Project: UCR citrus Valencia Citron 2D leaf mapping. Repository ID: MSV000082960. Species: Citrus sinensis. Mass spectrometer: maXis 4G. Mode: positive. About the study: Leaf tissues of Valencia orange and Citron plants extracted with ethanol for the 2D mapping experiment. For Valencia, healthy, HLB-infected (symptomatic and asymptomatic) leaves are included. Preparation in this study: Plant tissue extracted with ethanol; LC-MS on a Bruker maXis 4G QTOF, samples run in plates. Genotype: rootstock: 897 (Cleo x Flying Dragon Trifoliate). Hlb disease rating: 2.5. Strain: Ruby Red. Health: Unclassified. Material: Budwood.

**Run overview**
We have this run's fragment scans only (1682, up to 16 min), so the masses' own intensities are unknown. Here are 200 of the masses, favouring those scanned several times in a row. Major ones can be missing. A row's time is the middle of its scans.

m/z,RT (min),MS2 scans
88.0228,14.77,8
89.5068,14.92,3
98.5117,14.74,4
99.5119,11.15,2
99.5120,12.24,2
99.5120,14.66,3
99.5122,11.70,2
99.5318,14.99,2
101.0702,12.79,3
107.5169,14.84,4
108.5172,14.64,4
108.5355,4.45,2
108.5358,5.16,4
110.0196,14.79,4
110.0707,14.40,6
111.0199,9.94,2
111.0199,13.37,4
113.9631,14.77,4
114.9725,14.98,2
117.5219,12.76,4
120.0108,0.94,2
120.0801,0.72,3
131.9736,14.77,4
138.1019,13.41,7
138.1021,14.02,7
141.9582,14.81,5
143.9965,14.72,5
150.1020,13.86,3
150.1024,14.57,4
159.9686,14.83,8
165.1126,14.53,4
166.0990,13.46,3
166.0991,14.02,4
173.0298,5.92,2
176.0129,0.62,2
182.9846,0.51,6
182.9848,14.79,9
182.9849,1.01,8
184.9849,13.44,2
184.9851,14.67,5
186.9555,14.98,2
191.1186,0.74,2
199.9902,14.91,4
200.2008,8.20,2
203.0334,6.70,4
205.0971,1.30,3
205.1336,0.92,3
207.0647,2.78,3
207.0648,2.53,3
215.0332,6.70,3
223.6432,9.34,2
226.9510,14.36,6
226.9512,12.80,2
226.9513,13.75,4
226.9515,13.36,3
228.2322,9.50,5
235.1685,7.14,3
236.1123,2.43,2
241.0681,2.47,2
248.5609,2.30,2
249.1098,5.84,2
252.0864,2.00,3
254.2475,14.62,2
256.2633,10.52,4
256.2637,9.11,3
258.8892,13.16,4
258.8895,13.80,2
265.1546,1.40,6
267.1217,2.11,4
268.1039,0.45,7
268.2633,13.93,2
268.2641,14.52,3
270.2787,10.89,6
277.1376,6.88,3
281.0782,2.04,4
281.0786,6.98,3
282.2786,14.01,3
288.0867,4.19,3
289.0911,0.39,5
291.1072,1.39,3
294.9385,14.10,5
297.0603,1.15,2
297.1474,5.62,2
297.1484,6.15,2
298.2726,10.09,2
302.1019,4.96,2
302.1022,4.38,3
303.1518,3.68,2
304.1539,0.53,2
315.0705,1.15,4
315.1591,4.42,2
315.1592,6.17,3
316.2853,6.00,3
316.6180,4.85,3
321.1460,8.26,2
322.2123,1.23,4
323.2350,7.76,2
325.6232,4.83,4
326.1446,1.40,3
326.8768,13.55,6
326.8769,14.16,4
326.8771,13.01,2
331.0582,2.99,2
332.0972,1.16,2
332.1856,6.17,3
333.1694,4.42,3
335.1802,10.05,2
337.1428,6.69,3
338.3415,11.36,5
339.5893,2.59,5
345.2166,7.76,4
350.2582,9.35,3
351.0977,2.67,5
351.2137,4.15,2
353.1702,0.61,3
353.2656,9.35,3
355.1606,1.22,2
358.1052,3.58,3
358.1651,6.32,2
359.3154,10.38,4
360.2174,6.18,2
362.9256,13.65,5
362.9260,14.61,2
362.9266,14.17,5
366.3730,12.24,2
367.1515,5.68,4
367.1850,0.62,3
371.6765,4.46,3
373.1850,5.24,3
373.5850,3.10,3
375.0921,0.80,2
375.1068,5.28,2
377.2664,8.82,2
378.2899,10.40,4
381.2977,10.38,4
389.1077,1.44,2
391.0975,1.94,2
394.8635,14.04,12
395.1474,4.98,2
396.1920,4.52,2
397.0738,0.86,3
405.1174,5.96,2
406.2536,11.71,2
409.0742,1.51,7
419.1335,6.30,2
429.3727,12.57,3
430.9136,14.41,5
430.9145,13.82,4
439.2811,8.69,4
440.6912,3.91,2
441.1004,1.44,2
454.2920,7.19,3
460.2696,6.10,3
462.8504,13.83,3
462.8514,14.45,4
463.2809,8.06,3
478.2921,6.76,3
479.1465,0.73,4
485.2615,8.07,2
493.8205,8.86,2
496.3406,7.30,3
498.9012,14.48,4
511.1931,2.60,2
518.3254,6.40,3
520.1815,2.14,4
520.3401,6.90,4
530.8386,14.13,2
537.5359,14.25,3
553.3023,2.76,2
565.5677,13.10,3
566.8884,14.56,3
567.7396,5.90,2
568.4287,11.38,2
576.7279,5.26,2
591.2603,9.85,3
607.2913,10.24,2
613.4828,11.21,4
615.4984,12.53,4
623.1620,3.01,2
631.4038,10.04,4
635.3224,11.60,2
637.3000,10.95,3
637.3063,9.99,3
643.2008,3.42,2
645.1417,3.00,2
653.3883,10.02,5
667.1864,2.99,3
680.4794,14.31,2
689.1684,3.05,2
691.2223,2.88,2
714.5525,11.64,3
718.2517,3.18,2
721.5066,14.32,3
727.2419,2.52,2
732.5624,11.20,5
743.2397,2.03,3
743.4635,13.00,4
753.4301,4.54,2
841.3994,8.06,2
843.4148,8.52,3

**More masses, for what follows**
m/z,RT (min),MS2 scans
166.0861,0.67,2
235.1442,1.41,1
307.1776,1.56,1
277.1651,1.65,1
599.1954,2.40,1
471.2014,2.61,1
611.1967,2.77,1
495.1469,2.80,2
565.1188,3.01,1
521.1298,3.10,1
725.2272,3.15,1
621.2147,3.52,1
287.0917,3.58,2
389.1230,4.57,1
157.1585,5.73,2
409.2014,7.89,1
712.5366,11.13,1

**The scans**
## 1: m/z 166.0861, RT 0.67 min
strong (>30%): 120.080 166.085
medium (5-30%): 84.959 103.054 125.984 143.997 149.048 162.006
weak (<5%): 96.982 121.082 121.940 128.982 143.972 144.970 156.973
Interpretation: Best structure, with high confidence: Phenylalanine, NC(Cc1ccccc1)C(=O)O (C9H11NO2, [M+H]+). (p = 0.91). Likely class: Carboxylic acids and derivatives. This scan alone may not settle the call.
Possible structures for C9H11NO2 [M+H]+ (probability):
- Phenylalanine, NC(Cc1ccccc1)C(=O)O 0.91
- not listed 0.09
Fragment ions:
- 166.085 = C9H12NO2+ precursor
- 120.080 = C8H10N+ phenylalanine immonium
- 103.054 = C8H7+ (CH5NO2 lost)

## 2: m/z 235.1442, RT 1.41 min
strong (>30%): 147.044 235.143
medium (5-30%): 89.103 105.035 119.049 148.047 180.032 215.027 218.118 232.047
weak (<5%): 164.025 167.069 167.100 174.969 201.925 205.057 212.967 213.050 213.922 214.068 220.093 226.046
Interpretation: Likely Coumaroyl putrescin, NCCCCNC(=O)C=Cc1ccc(O)cc1 (C13H18N2O2, [M+H]+). (p = 0.83). Likely class: Cinnamic acids and derivatives. This scan alone may not settle the call.
Possible structures for C13H18N2O2 [M+H]+ (probability):
- Coumaroyl putrescin, NCCCCNC(=O)C=Cc1ccc(O)cc1 0.83
- not listed 0.17
Fragment ions:
- 235.143 = C13H19N2O2+ precursor
- 218.118 = C13H16NO2+ (NH3 lost)
- 147.044 = C9H7O2+ coumaroyl acylium
- 119.049 = C8H7O+ from *C=Cc1ccc(O)cc1
- 105.035 = C7H5O+

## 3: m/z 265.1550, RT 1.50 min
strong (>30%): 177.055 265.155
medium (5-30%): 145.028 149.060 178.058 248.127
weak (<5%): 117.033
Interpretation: Putatively Feruloylputrescine (C14H20N2O3, [M+H]+): COc1cc(C=CC(=O)NCCCCN)ccc1O. Class: Cinnamic acids and derivatives.
Fragment ions:
- 265.155 = C14H21N2O3+ precursor
- 248.127 = C14H18NO3+ (NH3 lost)
- 177.055 = C10H9O3+ feruloyl acylium
- 149.060 = C9H9O2+ from *C=Cc1ccc(O)c(OC)c1
- 145.028 = C9H5O2+
- 117.033 = C8H5O+

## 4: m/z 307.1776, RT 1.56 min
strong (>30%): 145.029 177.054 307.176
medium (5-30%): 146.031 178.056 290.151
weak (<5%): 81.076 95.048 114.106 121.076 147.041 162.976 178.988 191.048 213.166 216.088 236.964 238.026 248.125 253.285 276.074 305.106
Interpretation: Tentatively Feruloyl agmatine, COc1cc(C=CC(=O)NCCCCNC(=N)N)ccc1O or a related isomer (C15H22N4O3, [M+H]+). This scan alone may not settle the call. (p = 0.54).
Possible structures for C15H22N4O3 [M+H]+ (probability):
- Feruloyl agmatine, COc1cc(C=CC(=O)NCCCCNC(=N)N)ccc1O 0.35
- not listed 0.65
Fragment ions:
- 307.176 = C15H23N4O3+ precursor
- 290.151 = C15H20N3O3+ (NH3 lost)
- 177.054 = C10H9O3+
- 145.029 = C9H5O2+

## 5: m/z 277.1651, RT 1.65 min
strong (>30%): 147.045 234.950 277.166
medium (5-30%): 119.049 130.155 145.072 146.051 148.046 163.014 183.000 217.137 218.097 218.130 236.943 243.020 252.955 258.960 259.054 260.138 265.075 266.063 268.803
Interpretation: Likely Coumaroyl agmatine, NC(N)=NCCCCNC(=O)C=Cc1ccc(O)cc1 or a close isomer (C14H20N4O2, [M+H]+). (p = 0.75).
Possible structures for C14H20N4O2 [M+H]+ (probability):
- Coumaroyl agmatine, NC(N)=NCCCCNC(=O)C=Cc1ccc(O)cc1 0.43
- not listed 0.57
Fragment ions:
- 277.166 = C14H21N4O2+ precursor
- 260.138 = C14H18N3O2+ (NH3 lost)
- 147.045 = C9H7O2+
- 145.072 = C4H9N4O2+
- 119.049 = C8H7O+

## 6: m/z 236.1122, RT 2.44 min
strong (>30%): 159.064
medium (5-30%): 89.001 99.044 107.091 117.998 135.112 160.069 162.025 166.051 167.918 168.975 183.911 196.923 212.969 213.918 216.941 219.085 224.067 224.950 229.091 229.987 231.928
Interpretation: Likely triacetin, CC(=O)OCC(COC(C)=O)OC(C)=O (C9H14O6, [M+NH4]+). This scan alone may not settle the call. (p = 0.76).
Possible structures for C9H14O6 [M+NH4]+ (probability):
- triacetin, CC(=O)OCC(COC(C)=O)OC(C)=O 0.76
- not listed 0.24
Fragment ions:
- 219.085 = C9H15O6+ (NH3 lost)
- 159.064 = C7H11O4+ (C2H7NO2 lost)
- 99.044 = C5H7O2+

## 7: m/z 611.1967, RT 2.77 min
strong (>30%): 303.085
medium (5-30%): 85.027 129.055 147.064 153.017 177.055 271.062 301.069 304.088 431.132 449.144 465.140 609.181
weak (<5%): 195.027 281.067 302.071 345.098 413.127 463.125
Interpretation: Tentative: Hesperidin (C28H34O15, [M+H]+), COc1ccc(C2CC(=O)c3c(O)cc(OC4OC(COC5OC(C)C(O)C(O)C5O)C(O)C(O)C4O)cc3O2)cc1O, or a close isomer. Could also be Neohesperidin (COc1ccc(C2CC(=O)c3c(O)cc(OC4OC(CO)C(O)C(O)C4OC4OC(C)C(O)C(O)C4O)cc3O2)cc1O). Belongs to Phenylpropanoids and polyketides > Flavonoids.
Fragment ions:
- 465.140 = C22H25O11+
- 449.144 = C22H25O10+
- 431.132 = C22H23O9+
- 413.127 = C15H25O13+
- 345.098 = C18H17O7+
- 303.085 = C16H15O6+
- 301.069 = C16H13O6+
- 281.067 = C13H13O7+
- 195.027 = C9H7O5+
- 177.055 = C10H9O3+
- 153.017 = C7H5O4+
- 129.055 = C6H9O3+
- 85.027 = C4H5O2+

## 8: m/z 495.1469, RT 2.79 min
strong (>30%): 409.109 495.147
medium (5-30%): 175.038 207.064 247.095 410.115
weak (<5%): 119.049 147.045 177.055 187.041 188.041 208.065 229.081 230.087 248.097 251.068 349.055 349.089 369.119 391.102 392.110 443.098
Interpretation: Likely COc1cc(C=CC(=O)OCC2OC(OC(C)(C)C(=O)O)C(O)C(O)C2O)cc(OC)c1O or a close isomer (C21H28O12, [M+Na]+). (p = 0.72). Likely class: Cinnamic acids and derivatives.
Fragment ions:
- 495.147 = C21H28NaO12+ precursor
- 229.081 = C12H14NaO3+
- 177.055 = C10H9O3+
- 175.038 = C10H7O3+
- 147.045 = C9H7O2+

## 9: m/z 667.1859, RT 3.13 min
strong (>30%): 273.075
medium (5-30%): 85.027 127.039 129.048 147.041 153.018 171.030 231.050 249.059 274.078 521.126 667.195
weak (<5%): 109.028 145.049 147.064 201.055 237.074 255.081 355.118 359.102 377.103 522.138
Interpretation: Tentatively 6''-O-Malonylnaringin, CC1OC(OC2C(Oc3cc(O)c4c(c3)OC(c3ccc(O)cc3)CC4=O)OC(COC(=O)CC(=O)O)C(O)C2O)C(O)C(O)C1O or a related isomer (C30H34O17, [M+H]+). (p = 0.56). Likely class: Flavonoids.
Fragment ions:
- 521.126 = C24H25O13+
- 377.103 = C22H17O6+
- 355.118 = C20H19O6+
- 273.075 = C15H13O5+
- 249.059 = C9H13O8+
- 231.050 = C9H11O7+
- 201.055 = C12H9O3+
- 171.030 = C7H7O5+
- 153.018 = C7H5O4+
- 145.049 = C6H9O4+
- 127.039 = C6H7O3+
- 109.028 = C6H5O2+
- 85.027 = C4H5O2+

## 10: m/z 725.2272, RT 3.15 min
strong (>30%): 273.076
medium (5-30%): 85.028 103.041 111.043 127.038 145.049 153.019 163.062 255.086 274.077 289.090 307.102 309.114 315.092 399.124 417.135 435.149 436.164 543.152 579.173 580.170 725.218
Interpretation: Likely Melitidin, CC1OC(OC2C(Oc3cc(O)c4c(c3)OC(c3ccc(O)cc3)CC4=O)OC(COC(=O)CC(C)(O)CC(=O)O)C(O)C2O)C(O)C(O)C1O or a close isomer (C33H40O18, [M+H]+). (p = 0.87). Likely class: Flavonoids.
Possible structures for C33H40O18 [M+H]+ (probability):
- Melitidin, CC1OC(OC2C(Oc3cc(O)c4c(c3)OC(c3ccc(O)cc3)CC4=O)OC(COC(=O)CC(C)(O)CC(=O)O)C(O)C2O)C(O)C(O)C1O 0.44
- CC1OC(OC2C(Oc3cc(O)c4c(c3)OC(c3ccc(O)cc3)CC4=O)OC(CO)C(OC(=O)CC(C)(O)CC(=O)O)C2O)C(O)C(O)C1O 0.04
- not listed 0.52
Fragment ions:
- 579.173 = C27H31O14+
- 435.149 = C18H27O12+
- 417.135 = C18H25O11+
- 315.092 = C10H19O11+
- 309.114 = C19H17O4+
- 307.102 = C12H19O9+
- 289.090 = C12H17O8+
- 273.076 = C15H13O5+
- 255.086 = C12H15O6+
- 153.019 = C7H5O4+
- 145.049 = C6H9O4+
- 127.038 = C6H7O3+
- 111.043 = C6H7O2+
- 85.028 = C4H5O2+

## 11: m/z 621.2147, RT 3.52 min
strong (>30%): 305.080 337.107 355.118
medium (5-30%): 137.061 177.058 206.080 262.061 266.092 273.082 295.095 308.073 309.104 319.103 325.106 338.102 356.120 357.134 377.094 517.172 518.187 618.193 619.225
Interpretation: Tentatively COc1cc(C2Oc3c(OC)cc(C=CC(=O)OCC4OC(OC(C)(C)C(=O)O)C(O)C(O)C4O)cc3C2CO)ccc1O or a related isomer (C30H36O14, [M+H]+). (p = 0.52). Likely class: 2-arylbenzofuran flavonoids.
Fragment ions:
- 517.172 = C26H29O11+
- 377.094 = C11H21O14+
- 357.134 = C20H21O6+
- 355.118 = C20H19O6+
- 337.107 = C20H17O5+
- 325.106 = C19H17O5+
- 319.103 = C13H19O9+
- 305.080 = C19H13O4+
- 295.095 = C18H15O4+
- 273.082 = C8H17O10+
- 137.061 = C8H9O2+

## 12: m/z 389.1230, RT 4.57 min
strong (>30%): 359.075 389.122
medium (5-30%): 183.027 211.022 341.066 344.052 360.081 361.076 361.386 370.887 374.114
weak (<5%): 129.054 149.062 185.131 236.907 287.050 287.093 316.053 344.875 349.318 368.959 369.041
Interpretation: Tentatively 3'-Demethylnobiletin, COc1ccc(-c2cc(=O)c3c(OC)c(OC)c(OC)c(OC)c3o2)cc1O or a related isomer (C20H20O8, [M+H]+).

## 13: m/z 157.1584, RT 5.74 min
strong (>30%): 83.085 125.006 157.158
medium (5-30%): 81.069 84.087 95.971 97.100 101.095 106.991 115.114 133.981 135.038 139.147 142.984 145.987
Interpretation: Tentatively Menthol(-), CC1CCC(C(C)C)C(O)C1 or a related isomer (C10H20O, [M+H]+). This scan alone may not settle the call. (p = 0.59).
Possible structures for C10H20O [M+H]+ (probability):
- Menthol(-), CC1CCC(C(C)C)C(O)C1 0.39
- Carvomenthol, CC(C)C1CCC(C)C(O)C1 0.15
- 3-[(3R)-3-methylcyclopentyl]butan-2-ol, CC1CCC(C(C)C(C)O)C1 0.03
- not listed 0.43
Fragment ions:
- 157.158 = C10H21O+ precursor
- 139.147 = C10H19+ (H2O lost)
- 101.095 = C6H13O+ (C4H8 lost)
- 97.100 = C7H13+ (C3H8O lost)
- 83.085 = C6H11+ (C4H10O lost)
- 81.069 = C6H9+

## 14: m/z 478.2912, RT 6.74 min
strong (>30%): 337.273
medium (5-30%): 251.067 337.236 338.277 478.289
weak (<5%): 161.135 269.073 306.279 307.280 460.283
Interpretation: Level 3: LPE 18:2 | C23H44NO7P | [M+H]+. The chain is known only by its carbons and double bonds.
Fragment ions:
- 478.289 = C23H45NO7P+ precursor
- 337.273 = C21H37O3+
- 337.236 = C20H33O4+
- 306.279 = C20H36NO+
- 251.067 = C9H16O6P+

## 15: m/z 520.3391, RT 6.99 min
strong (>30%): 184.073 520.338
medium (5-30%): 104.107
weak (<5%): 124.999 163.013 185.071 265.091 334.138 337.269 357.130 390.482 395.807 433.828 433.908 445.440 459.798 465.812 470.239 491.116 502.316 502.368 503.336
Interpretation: Level 3: LPC 18:2 | C26H50NO7P | [M+H]+. Double-bond position and branching are not determined.
Fragment ions:
- 520.338 = C26H51NO7P+ precursor
- 184.073 = C5H15NO4P+
- 124.999 = C2H6O4P+
- 104.107 = C5H14NO+

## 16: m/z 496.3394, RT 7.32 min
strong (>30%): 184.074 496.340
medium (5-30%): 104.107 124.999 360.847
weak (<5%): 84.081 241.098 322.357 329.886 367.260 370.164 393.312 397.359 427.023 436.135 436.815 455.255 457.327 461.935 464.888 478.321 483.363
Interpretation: Fragments are those of a lysophosphatidylcholine. Mass fits LPC 16:0, C24H50NO7P, as [M+H]+.
Fragment ions:
- 496.340 = C24H51NO7P+ precursor
- 457.327 = C22H50O7P+ (C2HN lost)
- 393.312 = C21H46O4P+
- 367.260 = C18H40O5P+
- 241.098 = C12H18O3P+
- 124.999 = C2H6O4P+
- 104.107 = C5H14NO+
- 84.081 = C5H10N+

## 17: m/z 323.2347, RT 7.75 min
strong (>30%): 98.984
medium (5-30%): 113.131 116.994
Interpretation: Tentatively Bis(2-ethylhexyl) phosphate, CCCCC(CC)COP(=O)(O)OCC(CC)CCCC (C16H35O4P, [M+H]+). (p = 0.62). Likely class: Organic phosphoric acids and derivatives.
Possible structures for C16H35O4P [M+H]+ (probability):
- Bis(2-ethylhexyl) phosphate, CCCCC(CC)COP(=O)(O)OCC(CC)CCCC 0.62
- not listed 0.38
Fragment ions:
- 113.131 = C8H17+
- 98.984 = H4O4P+

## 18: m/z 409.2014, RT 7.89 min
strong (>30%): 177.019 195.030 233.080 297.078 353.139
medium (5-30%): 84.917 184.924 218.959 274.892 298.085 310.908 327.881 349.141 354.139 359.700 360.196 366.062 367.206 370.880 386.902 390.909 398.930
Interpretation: Tentatively 6,8-Diprenylnaringenin, CC(C)=CCc1c(O)c(CC=C(C)C)c2c(c1O)C(=O)CC(c1ccc(O)cc1)O2 or a related isomer (C25H28O5, [M+H]+). (p = 0.58). Likely class: Flavonoids.
Fragment ions:
- 353.139 = C21H21O5+ (C4H8 lost)
- 349.141 = C22H21O4+ (C3H8O lost)
- 233.080 = C13H13O4+
- 177.019 = C9H5O4+

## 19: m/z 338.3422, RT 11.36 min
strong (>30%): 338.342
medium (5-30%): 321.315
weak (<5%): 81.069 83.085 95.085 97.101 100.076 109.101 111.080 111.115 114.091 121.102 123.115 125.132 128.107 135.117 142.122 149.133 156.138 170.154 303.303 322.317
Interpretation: [M+H]+ of FA 22:1 amide, C22H43NO; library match, given at the level the spectrum supports.
Fragment ions:
- 338.342 = C22H44NO+ precursor
- 321.315 = C22H41O+ (NH3 lost)
- 303.303 = C22H39+ (H2O + NH3 lost)
- 170.154 = C10H20NO+
- 156.138 = C9H18NO+
- 149.133 = C11H17+
- 142.122 = C8H16NO+
- 135.117 = C10H15+
- 128.107 = C7H14NO+
- 125.132 = C9H17+
- 123.115 = C9H15+
- 121.102 = C9H13+
- 114.091 = C6H12NO+
- 111.115 = C8H15+
- 111.080 = C7H11O+
- 109.101 = C8H13+
- 100.076 = C5H10NO+
- 97.101 = C7H13+
- 95.085 = C7H11+
- 83.085 = C6H11+
- 81.069 = C6H9+

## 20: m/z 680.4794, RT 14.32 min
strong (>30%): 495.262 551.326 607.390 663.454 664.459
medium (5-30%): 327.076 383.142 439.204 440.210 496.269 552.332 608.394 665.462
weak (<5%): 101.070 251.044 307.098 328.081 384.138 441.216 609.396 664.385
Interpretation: Likely Tris(2,4-di-tert-butylphenyl)phosphate, CC(C)(C)c1ccc(OP(=O)(Oc2ccc(C(C)(C)C)cc2C(C)(C)C)Oc2ccc(C(C)(C)C)cc2C(C)(C)C)c(C(C)(C)C)c1 (C42H63O4P, [M+NH4]+). (p = 0.78). Likely class: Organic phosphoric acids and derivatives.
Possible structures for C42H63O4P [M+NH4]+ (probability):
- Tris(2,4-di-tert-butylphenyl)phosphate, CC(C)(C)c1ccc(OP(=O)(Oc2ccc(C(C)(C)C)cc2C(C)(C)C)Oc2ccc(C(C)(C)C)cc2C(C)(C)C)c(C(C)(C)C)c1 0.78
- not listed 0.22
Fragment ions:
- 663.454 = C42H64O4P+ (NH3 lost)
- 607.390 = C38H56O4P+ (C4H11N lost)
- 551.326 = C34H48O4P+
- 495.262 = C30H40O4P+
- 439.204 = C26H32O4P+
- 383.142 = C22H24O4P+
- 327.076 = C18H16O4P+

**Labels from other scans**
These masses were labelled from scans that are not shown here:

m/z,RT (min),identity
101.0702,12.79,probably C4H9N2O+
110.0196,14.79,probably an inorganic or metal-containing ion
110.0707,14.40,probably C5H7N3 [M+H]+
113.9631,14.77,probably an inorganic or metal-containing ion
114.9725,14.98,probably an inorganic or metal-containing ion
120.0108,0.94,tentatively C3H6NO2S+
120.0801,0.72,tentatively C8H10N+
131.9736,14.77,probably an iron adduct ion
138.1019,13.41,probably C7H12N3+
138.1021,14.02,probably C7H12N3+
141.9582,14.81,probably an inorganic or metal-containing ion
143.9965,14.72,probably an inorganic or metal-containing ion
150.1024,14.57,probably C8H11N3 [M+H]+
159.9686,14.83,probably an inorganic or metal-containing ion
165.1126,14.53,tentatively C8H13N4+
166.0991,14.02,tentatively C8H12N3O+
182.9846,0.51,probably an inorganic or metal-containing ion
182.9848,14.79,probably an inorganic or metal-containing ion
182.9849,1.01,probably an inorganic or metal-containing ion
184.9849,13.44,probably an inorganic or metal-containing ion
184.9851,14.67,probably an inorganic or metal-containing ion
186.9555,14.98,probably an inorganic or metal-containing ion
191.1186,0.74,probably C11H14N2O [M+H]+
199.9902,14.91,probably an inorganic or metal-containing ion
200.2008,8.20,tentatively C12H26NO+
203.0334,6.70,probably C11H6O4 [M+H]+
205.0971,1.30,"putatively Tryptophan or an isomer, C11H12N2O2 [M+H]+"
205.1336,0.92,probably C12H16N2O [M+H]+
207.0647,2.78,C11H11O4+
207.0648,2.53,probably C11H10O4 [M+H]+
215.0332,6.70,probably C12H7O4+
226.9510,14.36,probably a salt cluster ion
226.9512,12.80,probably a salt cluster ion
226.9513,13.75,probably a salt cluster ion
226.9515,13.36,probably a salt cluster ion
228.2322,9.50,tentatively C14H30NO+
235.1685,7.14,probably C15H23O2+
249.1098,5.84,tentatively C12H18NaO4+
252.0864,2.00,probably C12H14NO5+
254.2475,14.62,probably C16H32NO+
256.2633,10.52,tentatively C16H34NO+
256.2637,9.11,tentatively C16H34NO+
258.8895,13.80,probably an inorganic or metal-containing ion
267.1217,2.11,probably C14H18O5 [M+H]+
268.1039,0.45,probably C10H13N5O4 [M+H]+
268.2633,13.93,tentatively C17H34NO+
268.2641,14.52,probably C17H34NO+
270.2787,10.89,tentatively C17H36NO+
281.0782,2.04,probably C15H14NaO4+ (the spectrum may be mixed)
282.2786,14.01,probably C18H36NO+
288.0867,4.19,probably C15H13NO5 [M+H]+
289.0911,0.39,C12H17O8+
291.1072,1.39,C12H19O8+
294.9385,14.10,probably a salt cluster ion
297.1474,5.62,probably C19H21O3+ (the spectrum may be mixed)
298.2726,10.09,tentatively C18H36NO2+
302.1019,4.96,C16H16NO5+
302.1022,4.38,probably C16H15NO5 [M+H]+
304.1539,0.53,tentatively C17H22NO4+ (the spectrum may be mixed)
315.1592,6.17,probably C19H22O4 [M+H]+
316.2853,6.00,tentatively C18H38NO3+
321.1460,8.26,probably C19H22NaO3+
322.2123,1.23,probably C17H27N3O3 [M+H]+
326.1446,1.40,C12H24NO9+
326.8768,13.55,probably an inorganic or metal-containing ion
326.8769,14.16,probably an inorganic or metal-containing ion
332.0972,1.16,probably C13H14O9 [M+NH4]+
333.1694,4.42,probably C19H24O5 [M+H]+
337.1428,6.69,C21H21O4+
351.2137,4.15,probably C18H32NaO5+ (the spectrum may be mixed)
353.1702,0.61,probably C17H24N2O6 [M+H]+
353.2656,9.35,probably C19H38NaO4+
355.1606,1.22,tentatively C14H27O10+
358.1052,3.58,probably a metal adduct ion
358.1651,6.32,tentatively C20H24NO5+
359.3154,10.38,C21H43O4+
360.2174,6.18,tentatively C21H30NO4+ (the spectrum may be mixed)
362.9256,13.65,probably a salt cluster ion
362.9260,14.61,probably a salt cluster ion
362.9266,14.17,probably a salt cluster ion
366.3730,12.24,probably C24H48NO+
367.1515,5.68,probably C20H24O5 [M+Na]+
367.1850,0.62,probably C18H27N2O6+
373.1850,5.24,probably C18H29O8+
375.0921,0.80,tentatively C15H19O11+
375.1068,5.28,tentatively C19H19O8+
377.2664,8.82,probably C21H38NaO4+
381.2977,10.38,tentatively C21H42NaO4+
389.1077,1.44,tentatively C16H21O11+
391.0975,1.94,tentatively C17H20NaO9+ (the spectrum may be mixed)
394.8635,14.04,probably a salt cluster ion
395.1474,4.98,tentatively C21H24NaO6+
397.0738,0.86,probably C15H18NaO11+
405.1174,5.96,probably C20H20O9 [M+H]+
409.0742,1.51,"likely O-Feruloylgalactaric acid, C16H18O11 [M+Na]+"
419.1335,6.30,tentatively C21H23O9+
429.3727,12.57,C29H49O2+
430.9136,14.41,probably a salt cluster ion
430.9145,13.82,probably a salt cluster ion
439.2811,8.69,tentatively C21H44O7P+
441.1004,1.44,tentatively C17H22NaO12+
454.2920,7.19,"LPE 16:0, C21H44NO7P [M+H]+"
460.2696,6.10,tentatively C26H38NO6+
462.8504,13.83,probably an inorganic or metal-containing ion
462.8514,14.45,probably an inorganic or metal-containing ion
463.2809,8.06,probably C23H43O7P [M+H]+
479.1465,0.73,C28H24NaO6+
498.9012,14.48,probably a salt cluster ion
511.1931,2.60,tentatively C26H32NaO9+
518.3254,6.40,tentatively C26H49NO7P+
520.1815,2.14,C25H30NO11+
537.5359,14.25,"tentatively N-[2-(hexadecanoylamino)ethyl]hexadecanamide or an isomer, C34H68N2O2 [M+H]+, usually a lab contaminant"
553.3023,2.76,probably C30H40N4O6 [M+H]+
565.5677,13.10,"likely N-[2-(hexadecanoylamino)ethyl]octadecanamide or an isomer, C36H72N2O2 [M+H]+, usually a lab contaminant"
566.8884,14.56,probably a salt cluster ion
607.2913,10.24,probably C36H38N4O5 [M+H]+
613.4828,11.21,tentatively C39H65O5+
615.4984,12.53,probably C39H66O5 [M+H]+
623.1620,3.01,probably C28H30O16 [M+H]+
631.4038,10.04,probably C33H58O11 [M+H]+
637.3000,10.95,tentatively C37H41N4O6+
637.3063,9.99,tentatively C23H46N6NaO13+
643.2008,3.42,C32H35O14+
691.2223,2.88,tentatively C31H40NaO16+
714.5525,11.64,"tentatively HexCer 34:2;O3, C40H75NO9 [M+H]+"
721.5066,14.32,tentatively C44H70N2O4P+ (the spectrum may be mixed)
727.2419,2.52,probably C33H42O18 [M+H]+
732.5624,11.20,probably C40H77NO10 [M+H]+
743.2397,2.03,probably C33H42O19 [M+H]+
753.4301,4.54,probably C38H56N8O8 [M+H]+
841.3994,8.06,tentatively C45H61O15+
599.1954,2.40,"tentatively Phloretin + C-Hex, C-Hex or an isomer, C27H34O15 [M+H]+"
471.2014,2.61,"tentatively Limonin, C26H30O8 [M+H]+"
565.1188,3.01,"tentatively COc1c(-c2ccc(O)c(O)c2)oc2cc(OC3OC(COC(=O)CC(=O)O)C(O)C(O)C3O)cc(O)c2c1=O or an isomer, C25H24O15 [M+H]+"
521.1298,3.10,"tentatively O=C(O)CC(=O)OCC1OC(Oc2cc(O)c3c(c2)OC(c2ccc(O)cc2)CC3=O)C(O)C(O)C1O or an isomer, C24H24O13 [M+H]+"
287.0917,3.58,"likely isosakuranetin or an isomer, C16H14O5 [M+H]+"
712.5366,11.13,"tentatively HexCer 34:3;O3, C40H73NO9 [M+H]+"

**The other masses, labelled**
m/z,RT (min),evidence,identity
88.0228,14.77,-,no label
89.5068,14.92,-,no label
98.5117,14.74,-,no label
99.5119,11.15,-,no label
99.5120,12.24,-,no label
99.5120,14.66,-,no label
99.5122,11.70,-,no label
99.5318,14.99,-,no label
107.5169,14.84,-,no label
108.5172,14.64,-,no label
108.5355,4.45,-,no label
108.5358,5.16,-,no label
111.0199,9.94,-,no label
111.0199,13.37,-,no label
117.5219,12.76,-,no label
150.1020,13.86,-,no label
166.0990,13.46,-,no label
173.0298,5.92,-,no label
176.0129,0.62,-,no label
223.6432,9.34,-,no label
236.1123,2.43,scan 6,"likely triacetin, C9H14O6 [M+NH4]+"
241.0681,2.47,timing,probably [M+Na]+ of the molecule that gives 236.1123 (likely triacetin)
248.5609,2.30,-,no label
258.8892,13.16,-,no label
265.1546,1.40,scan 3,"putatively Feruloylputrescine, C14H20N2O3 [M+H]+"
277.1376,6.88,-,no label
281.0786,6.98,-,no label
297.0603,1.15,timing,probably [M+H-H2O]+ of the molecule that gives 332.0972 (C13H14O9)
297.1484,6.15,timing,probably [M+H-H2O]+ of the molecule that gives 315.1592 (C19H22O4)
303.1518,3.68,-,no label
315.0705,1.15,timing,probably [M+H]+ of the molecule that gives 332.0972 (C13H14O9)
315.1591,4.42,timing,probably [M+H-H2O]+ of the molecule that gives 333.1694 (C19H24O5)
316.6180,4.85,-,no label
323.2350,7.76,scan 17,"tentatively Bis(2-ethylhexyl) phosphate, C16H35O4P [M+H]+, usually a lab contaminant"
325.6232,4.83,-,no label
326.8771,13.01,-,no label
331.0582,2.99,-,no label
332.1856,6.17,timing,probably [M+NH4]+ of the molecule that gives 315.1592 (C19H22O4)
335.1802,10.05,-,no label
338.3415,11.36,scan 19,"putatively FA 22:1 amide, C22H43NO [M+H]+, usually a lab contaminant"
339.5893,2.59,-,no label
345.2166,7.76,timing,"probably [M+Na]+ of the molecule that gives 323.2350 (tentatively Bis(2-ethylhexyl) phosphate), usually a lab contaminant"
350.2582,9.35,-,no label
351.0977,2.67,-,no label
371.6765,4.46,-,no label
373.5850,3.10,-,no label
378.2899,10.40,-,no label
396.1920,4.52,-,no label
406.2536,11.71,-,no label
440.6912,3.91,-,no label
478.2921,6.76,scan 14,"LPE 18:2, C23H44NO7P [M+H]+"
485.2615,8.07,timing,probably [M+Na]+ of the molecule that gives 463.2809 (C23H43O7P)
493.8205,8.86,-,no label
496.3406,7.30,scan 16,"LPC 16:0, C24H50NO7P [M+H]+"
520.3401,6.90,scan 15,"LPC 18:2, C26H50NO7P [M+H]+"
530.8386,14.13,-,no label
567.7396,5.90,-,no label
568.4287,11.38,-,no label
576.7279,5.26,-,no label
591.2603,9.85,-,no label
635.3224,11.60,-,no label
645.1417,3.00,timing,probably [M+Na]+ of the molecule that gives 623.1620 (C28H30O16)
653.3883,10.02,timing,probably [M+Na]+ of the molecule that gives 631.4038 (C33H58O11)
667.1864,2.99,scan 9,"tentatively 6''-O-Malonylnaringin or an isomer, C30H34O17 [M+H]+"
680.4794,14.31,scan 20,"likely Tris(2,4-di-tert-butylphenyl)phosphate, C42H63O4P [M+NH4]+, usually a lab contaminant"
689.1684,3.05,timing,probably [M+Na]+ of the molecule that gives 667.1864 (tentatively 6''-O-Malonylnaringin or an isomer)
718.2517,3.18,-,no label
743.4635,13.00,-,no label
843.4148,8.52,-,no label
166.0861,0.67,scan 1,"likely Phenylalanine, C9H11NO2 [M+H]+"
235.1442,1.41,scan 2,"likely Coumaroyl putrescin, C13H18N2O2 [M+H]+"
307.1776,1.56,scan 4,"tentatively Feruloyl agmatine or an isomer, C15H22N4O3 [M+H]+"
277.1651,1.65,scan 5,"likely Coumaroyl agmatine or an isomer, C14H20N4O2 [M+H]+"
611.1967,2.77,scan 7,"tentatively Hesperidin or an isomer, C28H34O15 [M+H]+"
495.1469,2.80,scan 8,"likely COc1cc(C=CC(=O)OCC2OC(OC(C)(C)C(=O)O)C(O)C(O)C2O)cc(OC)c1O or an isomer, C21H28O12 [M+Na]+"
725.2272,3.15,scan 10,"likely Melitidin or an isomer, C33H40O18 [M+H]+"
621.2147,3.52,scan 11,"tentatively COc1cc(C2Oc3c(OC)cc(C=CC(=O)OCC4OC(OC(C)(C)C(=O)O)C(O)C(O)C4O)cc3C2CO)ccc1O or an isomer, C30H36O14 [M+H]+"
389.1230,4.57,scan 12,"tentatively 3'-Demethylnobiletin or an isomer, C20H20O8 [M+H]+"
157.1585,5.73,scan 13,"tentatively Menthol(-) or an isomer, C10H20O [M+H]+"
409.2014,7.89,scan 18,"tentatively 6,8-Diprenylnaringenin or an isomer, C25H28O5 [M+H]+"

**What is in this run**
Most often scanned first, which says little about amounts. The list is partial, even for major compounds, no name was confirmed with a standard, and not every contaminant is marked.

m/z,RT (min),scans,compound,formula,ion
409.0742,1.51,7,likely O-Feruloylgalactaric acid,C16H18O11,[M+Na]+
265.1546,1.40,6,putatively Feruloylputrescine,C14H20N2O3,[M+H]+
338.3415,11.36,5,"putatively FA 22:1 amide, usually a lab contaminant",C22H43NO,[M+H]+
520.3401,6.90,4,LPC 18:2,C26H50NO7P,[M+H]+
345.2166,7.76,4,"tentatively Bis(2-ethylhexyl) phosphate, usually a lab contaminant",C16H35O4P,probably [M+Na]+
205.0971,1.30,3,putatively Tryptophan or an isomer,C11H12N2O2,[M+H]+
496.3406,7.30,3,LPC 16:0,C24H50NO7P,[M+H]+
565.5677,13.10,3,"likely N-[2-(hexadecanoylamino)ethyl]octadecanamide or an isomer, usually a lab contaminant",C36H72N2O2,[M+H]+
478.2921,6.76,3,LPE 18:2,C23H44NO7P,[M+H]+
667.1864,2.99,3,tentatively 6''-O-Malonylnaringin or an isomer,C30H34O17,[M+H]+
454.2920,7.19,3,LPE 16:0,C21H44NO7P,[M+H]+
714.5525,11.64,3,tentatively HexCer 34:2;O3,C40H75NO9,[M+H]+
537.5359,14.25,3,"tentatively N-[2-(hexadecanoylamino)ethyl]hexadecanamide or an isomer, usually a lab contaminant",C34H68N2O2,[M+H]+
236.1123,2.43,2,likely triacetin,C9H14O6,[M+NH4]+
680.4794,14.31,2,"likely Tris(2,4-di-tert-butylphenyl)phosphate, usually a lab contaminant",C42H63O4P,[M+NH4]+
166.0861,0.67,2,likely Phenylalanine,C9H11NO2,[M+H]+
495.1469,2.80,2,likely COc1cc(C=CC(=O)OCC2OC(OC(C)(C)C(=O)O)C(O)C(O)C2O)cc(OC)c1O or an isomer,C21H28O12,[M+Na]+
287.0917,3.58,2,likely isosakuranetin or an isomer,C16H14O5,[M+H]+
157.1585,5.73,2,tentatively Menthol(-) or an isomer,C10H20O,[M+H]+
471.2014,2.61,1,tentatively Limonin,C26H30O8,[M+H]+
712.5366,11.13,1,tentatively HexCer 34:3;O3,C40H73NO9,[M+H]+
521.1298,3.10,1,tentatively O=C(O)CC(=O)OCC1OC(Oc2cc(O)c3c(c2)OC(c2ccc(O)cc2)CC3=O)C(O)C(O)C1O or an isomer,C24H24O13,[M+H]+
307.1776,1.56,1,tentatively Feruloyl agmatine or an isomer,C15H22N4O3,[M+H]+
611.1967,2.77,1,tentatively Hesperidin or an isomer,C28H34O15,[M+H]+
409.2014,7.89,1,"tentatively 6,8-Diprenylnaringenin or an isomer",C25H28O5,[M+H]+
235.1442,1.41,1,likely Coumaroyl putrescin,C13H18N2O2,[M+H]+
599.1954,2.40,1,"tentatively Phloretin + C-Hex, C-Hex or an isomer",C27H34O15,[M+H]+
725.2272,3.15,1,likely Melitidin or an isomer,C33H40O18,[M+H]+
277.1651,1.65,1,likely Coumaroyl agmatine or an isomer,C14H20N4O2,[M+H]+
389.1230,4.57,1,tentatively 3'-Demethylnobiletin or an isomer,C20H20O8,[M+H]+
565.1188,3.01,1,tentatively COc1c(-c2ccc(O)c(O)c2)oc2cc(OC3OC(COC(=O)CC(=O)O)C(O)C(O)C3O)cc(O)c2c1=O or an isomer,C25H24O15,[M+H]+
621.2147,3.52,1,tentatively COc1cc(C2Oc3c(OC)cc(C=CC(=O)OCC4OC(OC(C)(C)C(=O)O)C(O)C(O)C4O)cc3C2CO)ccc1O or an isomer,C30H36O14,[M+H]+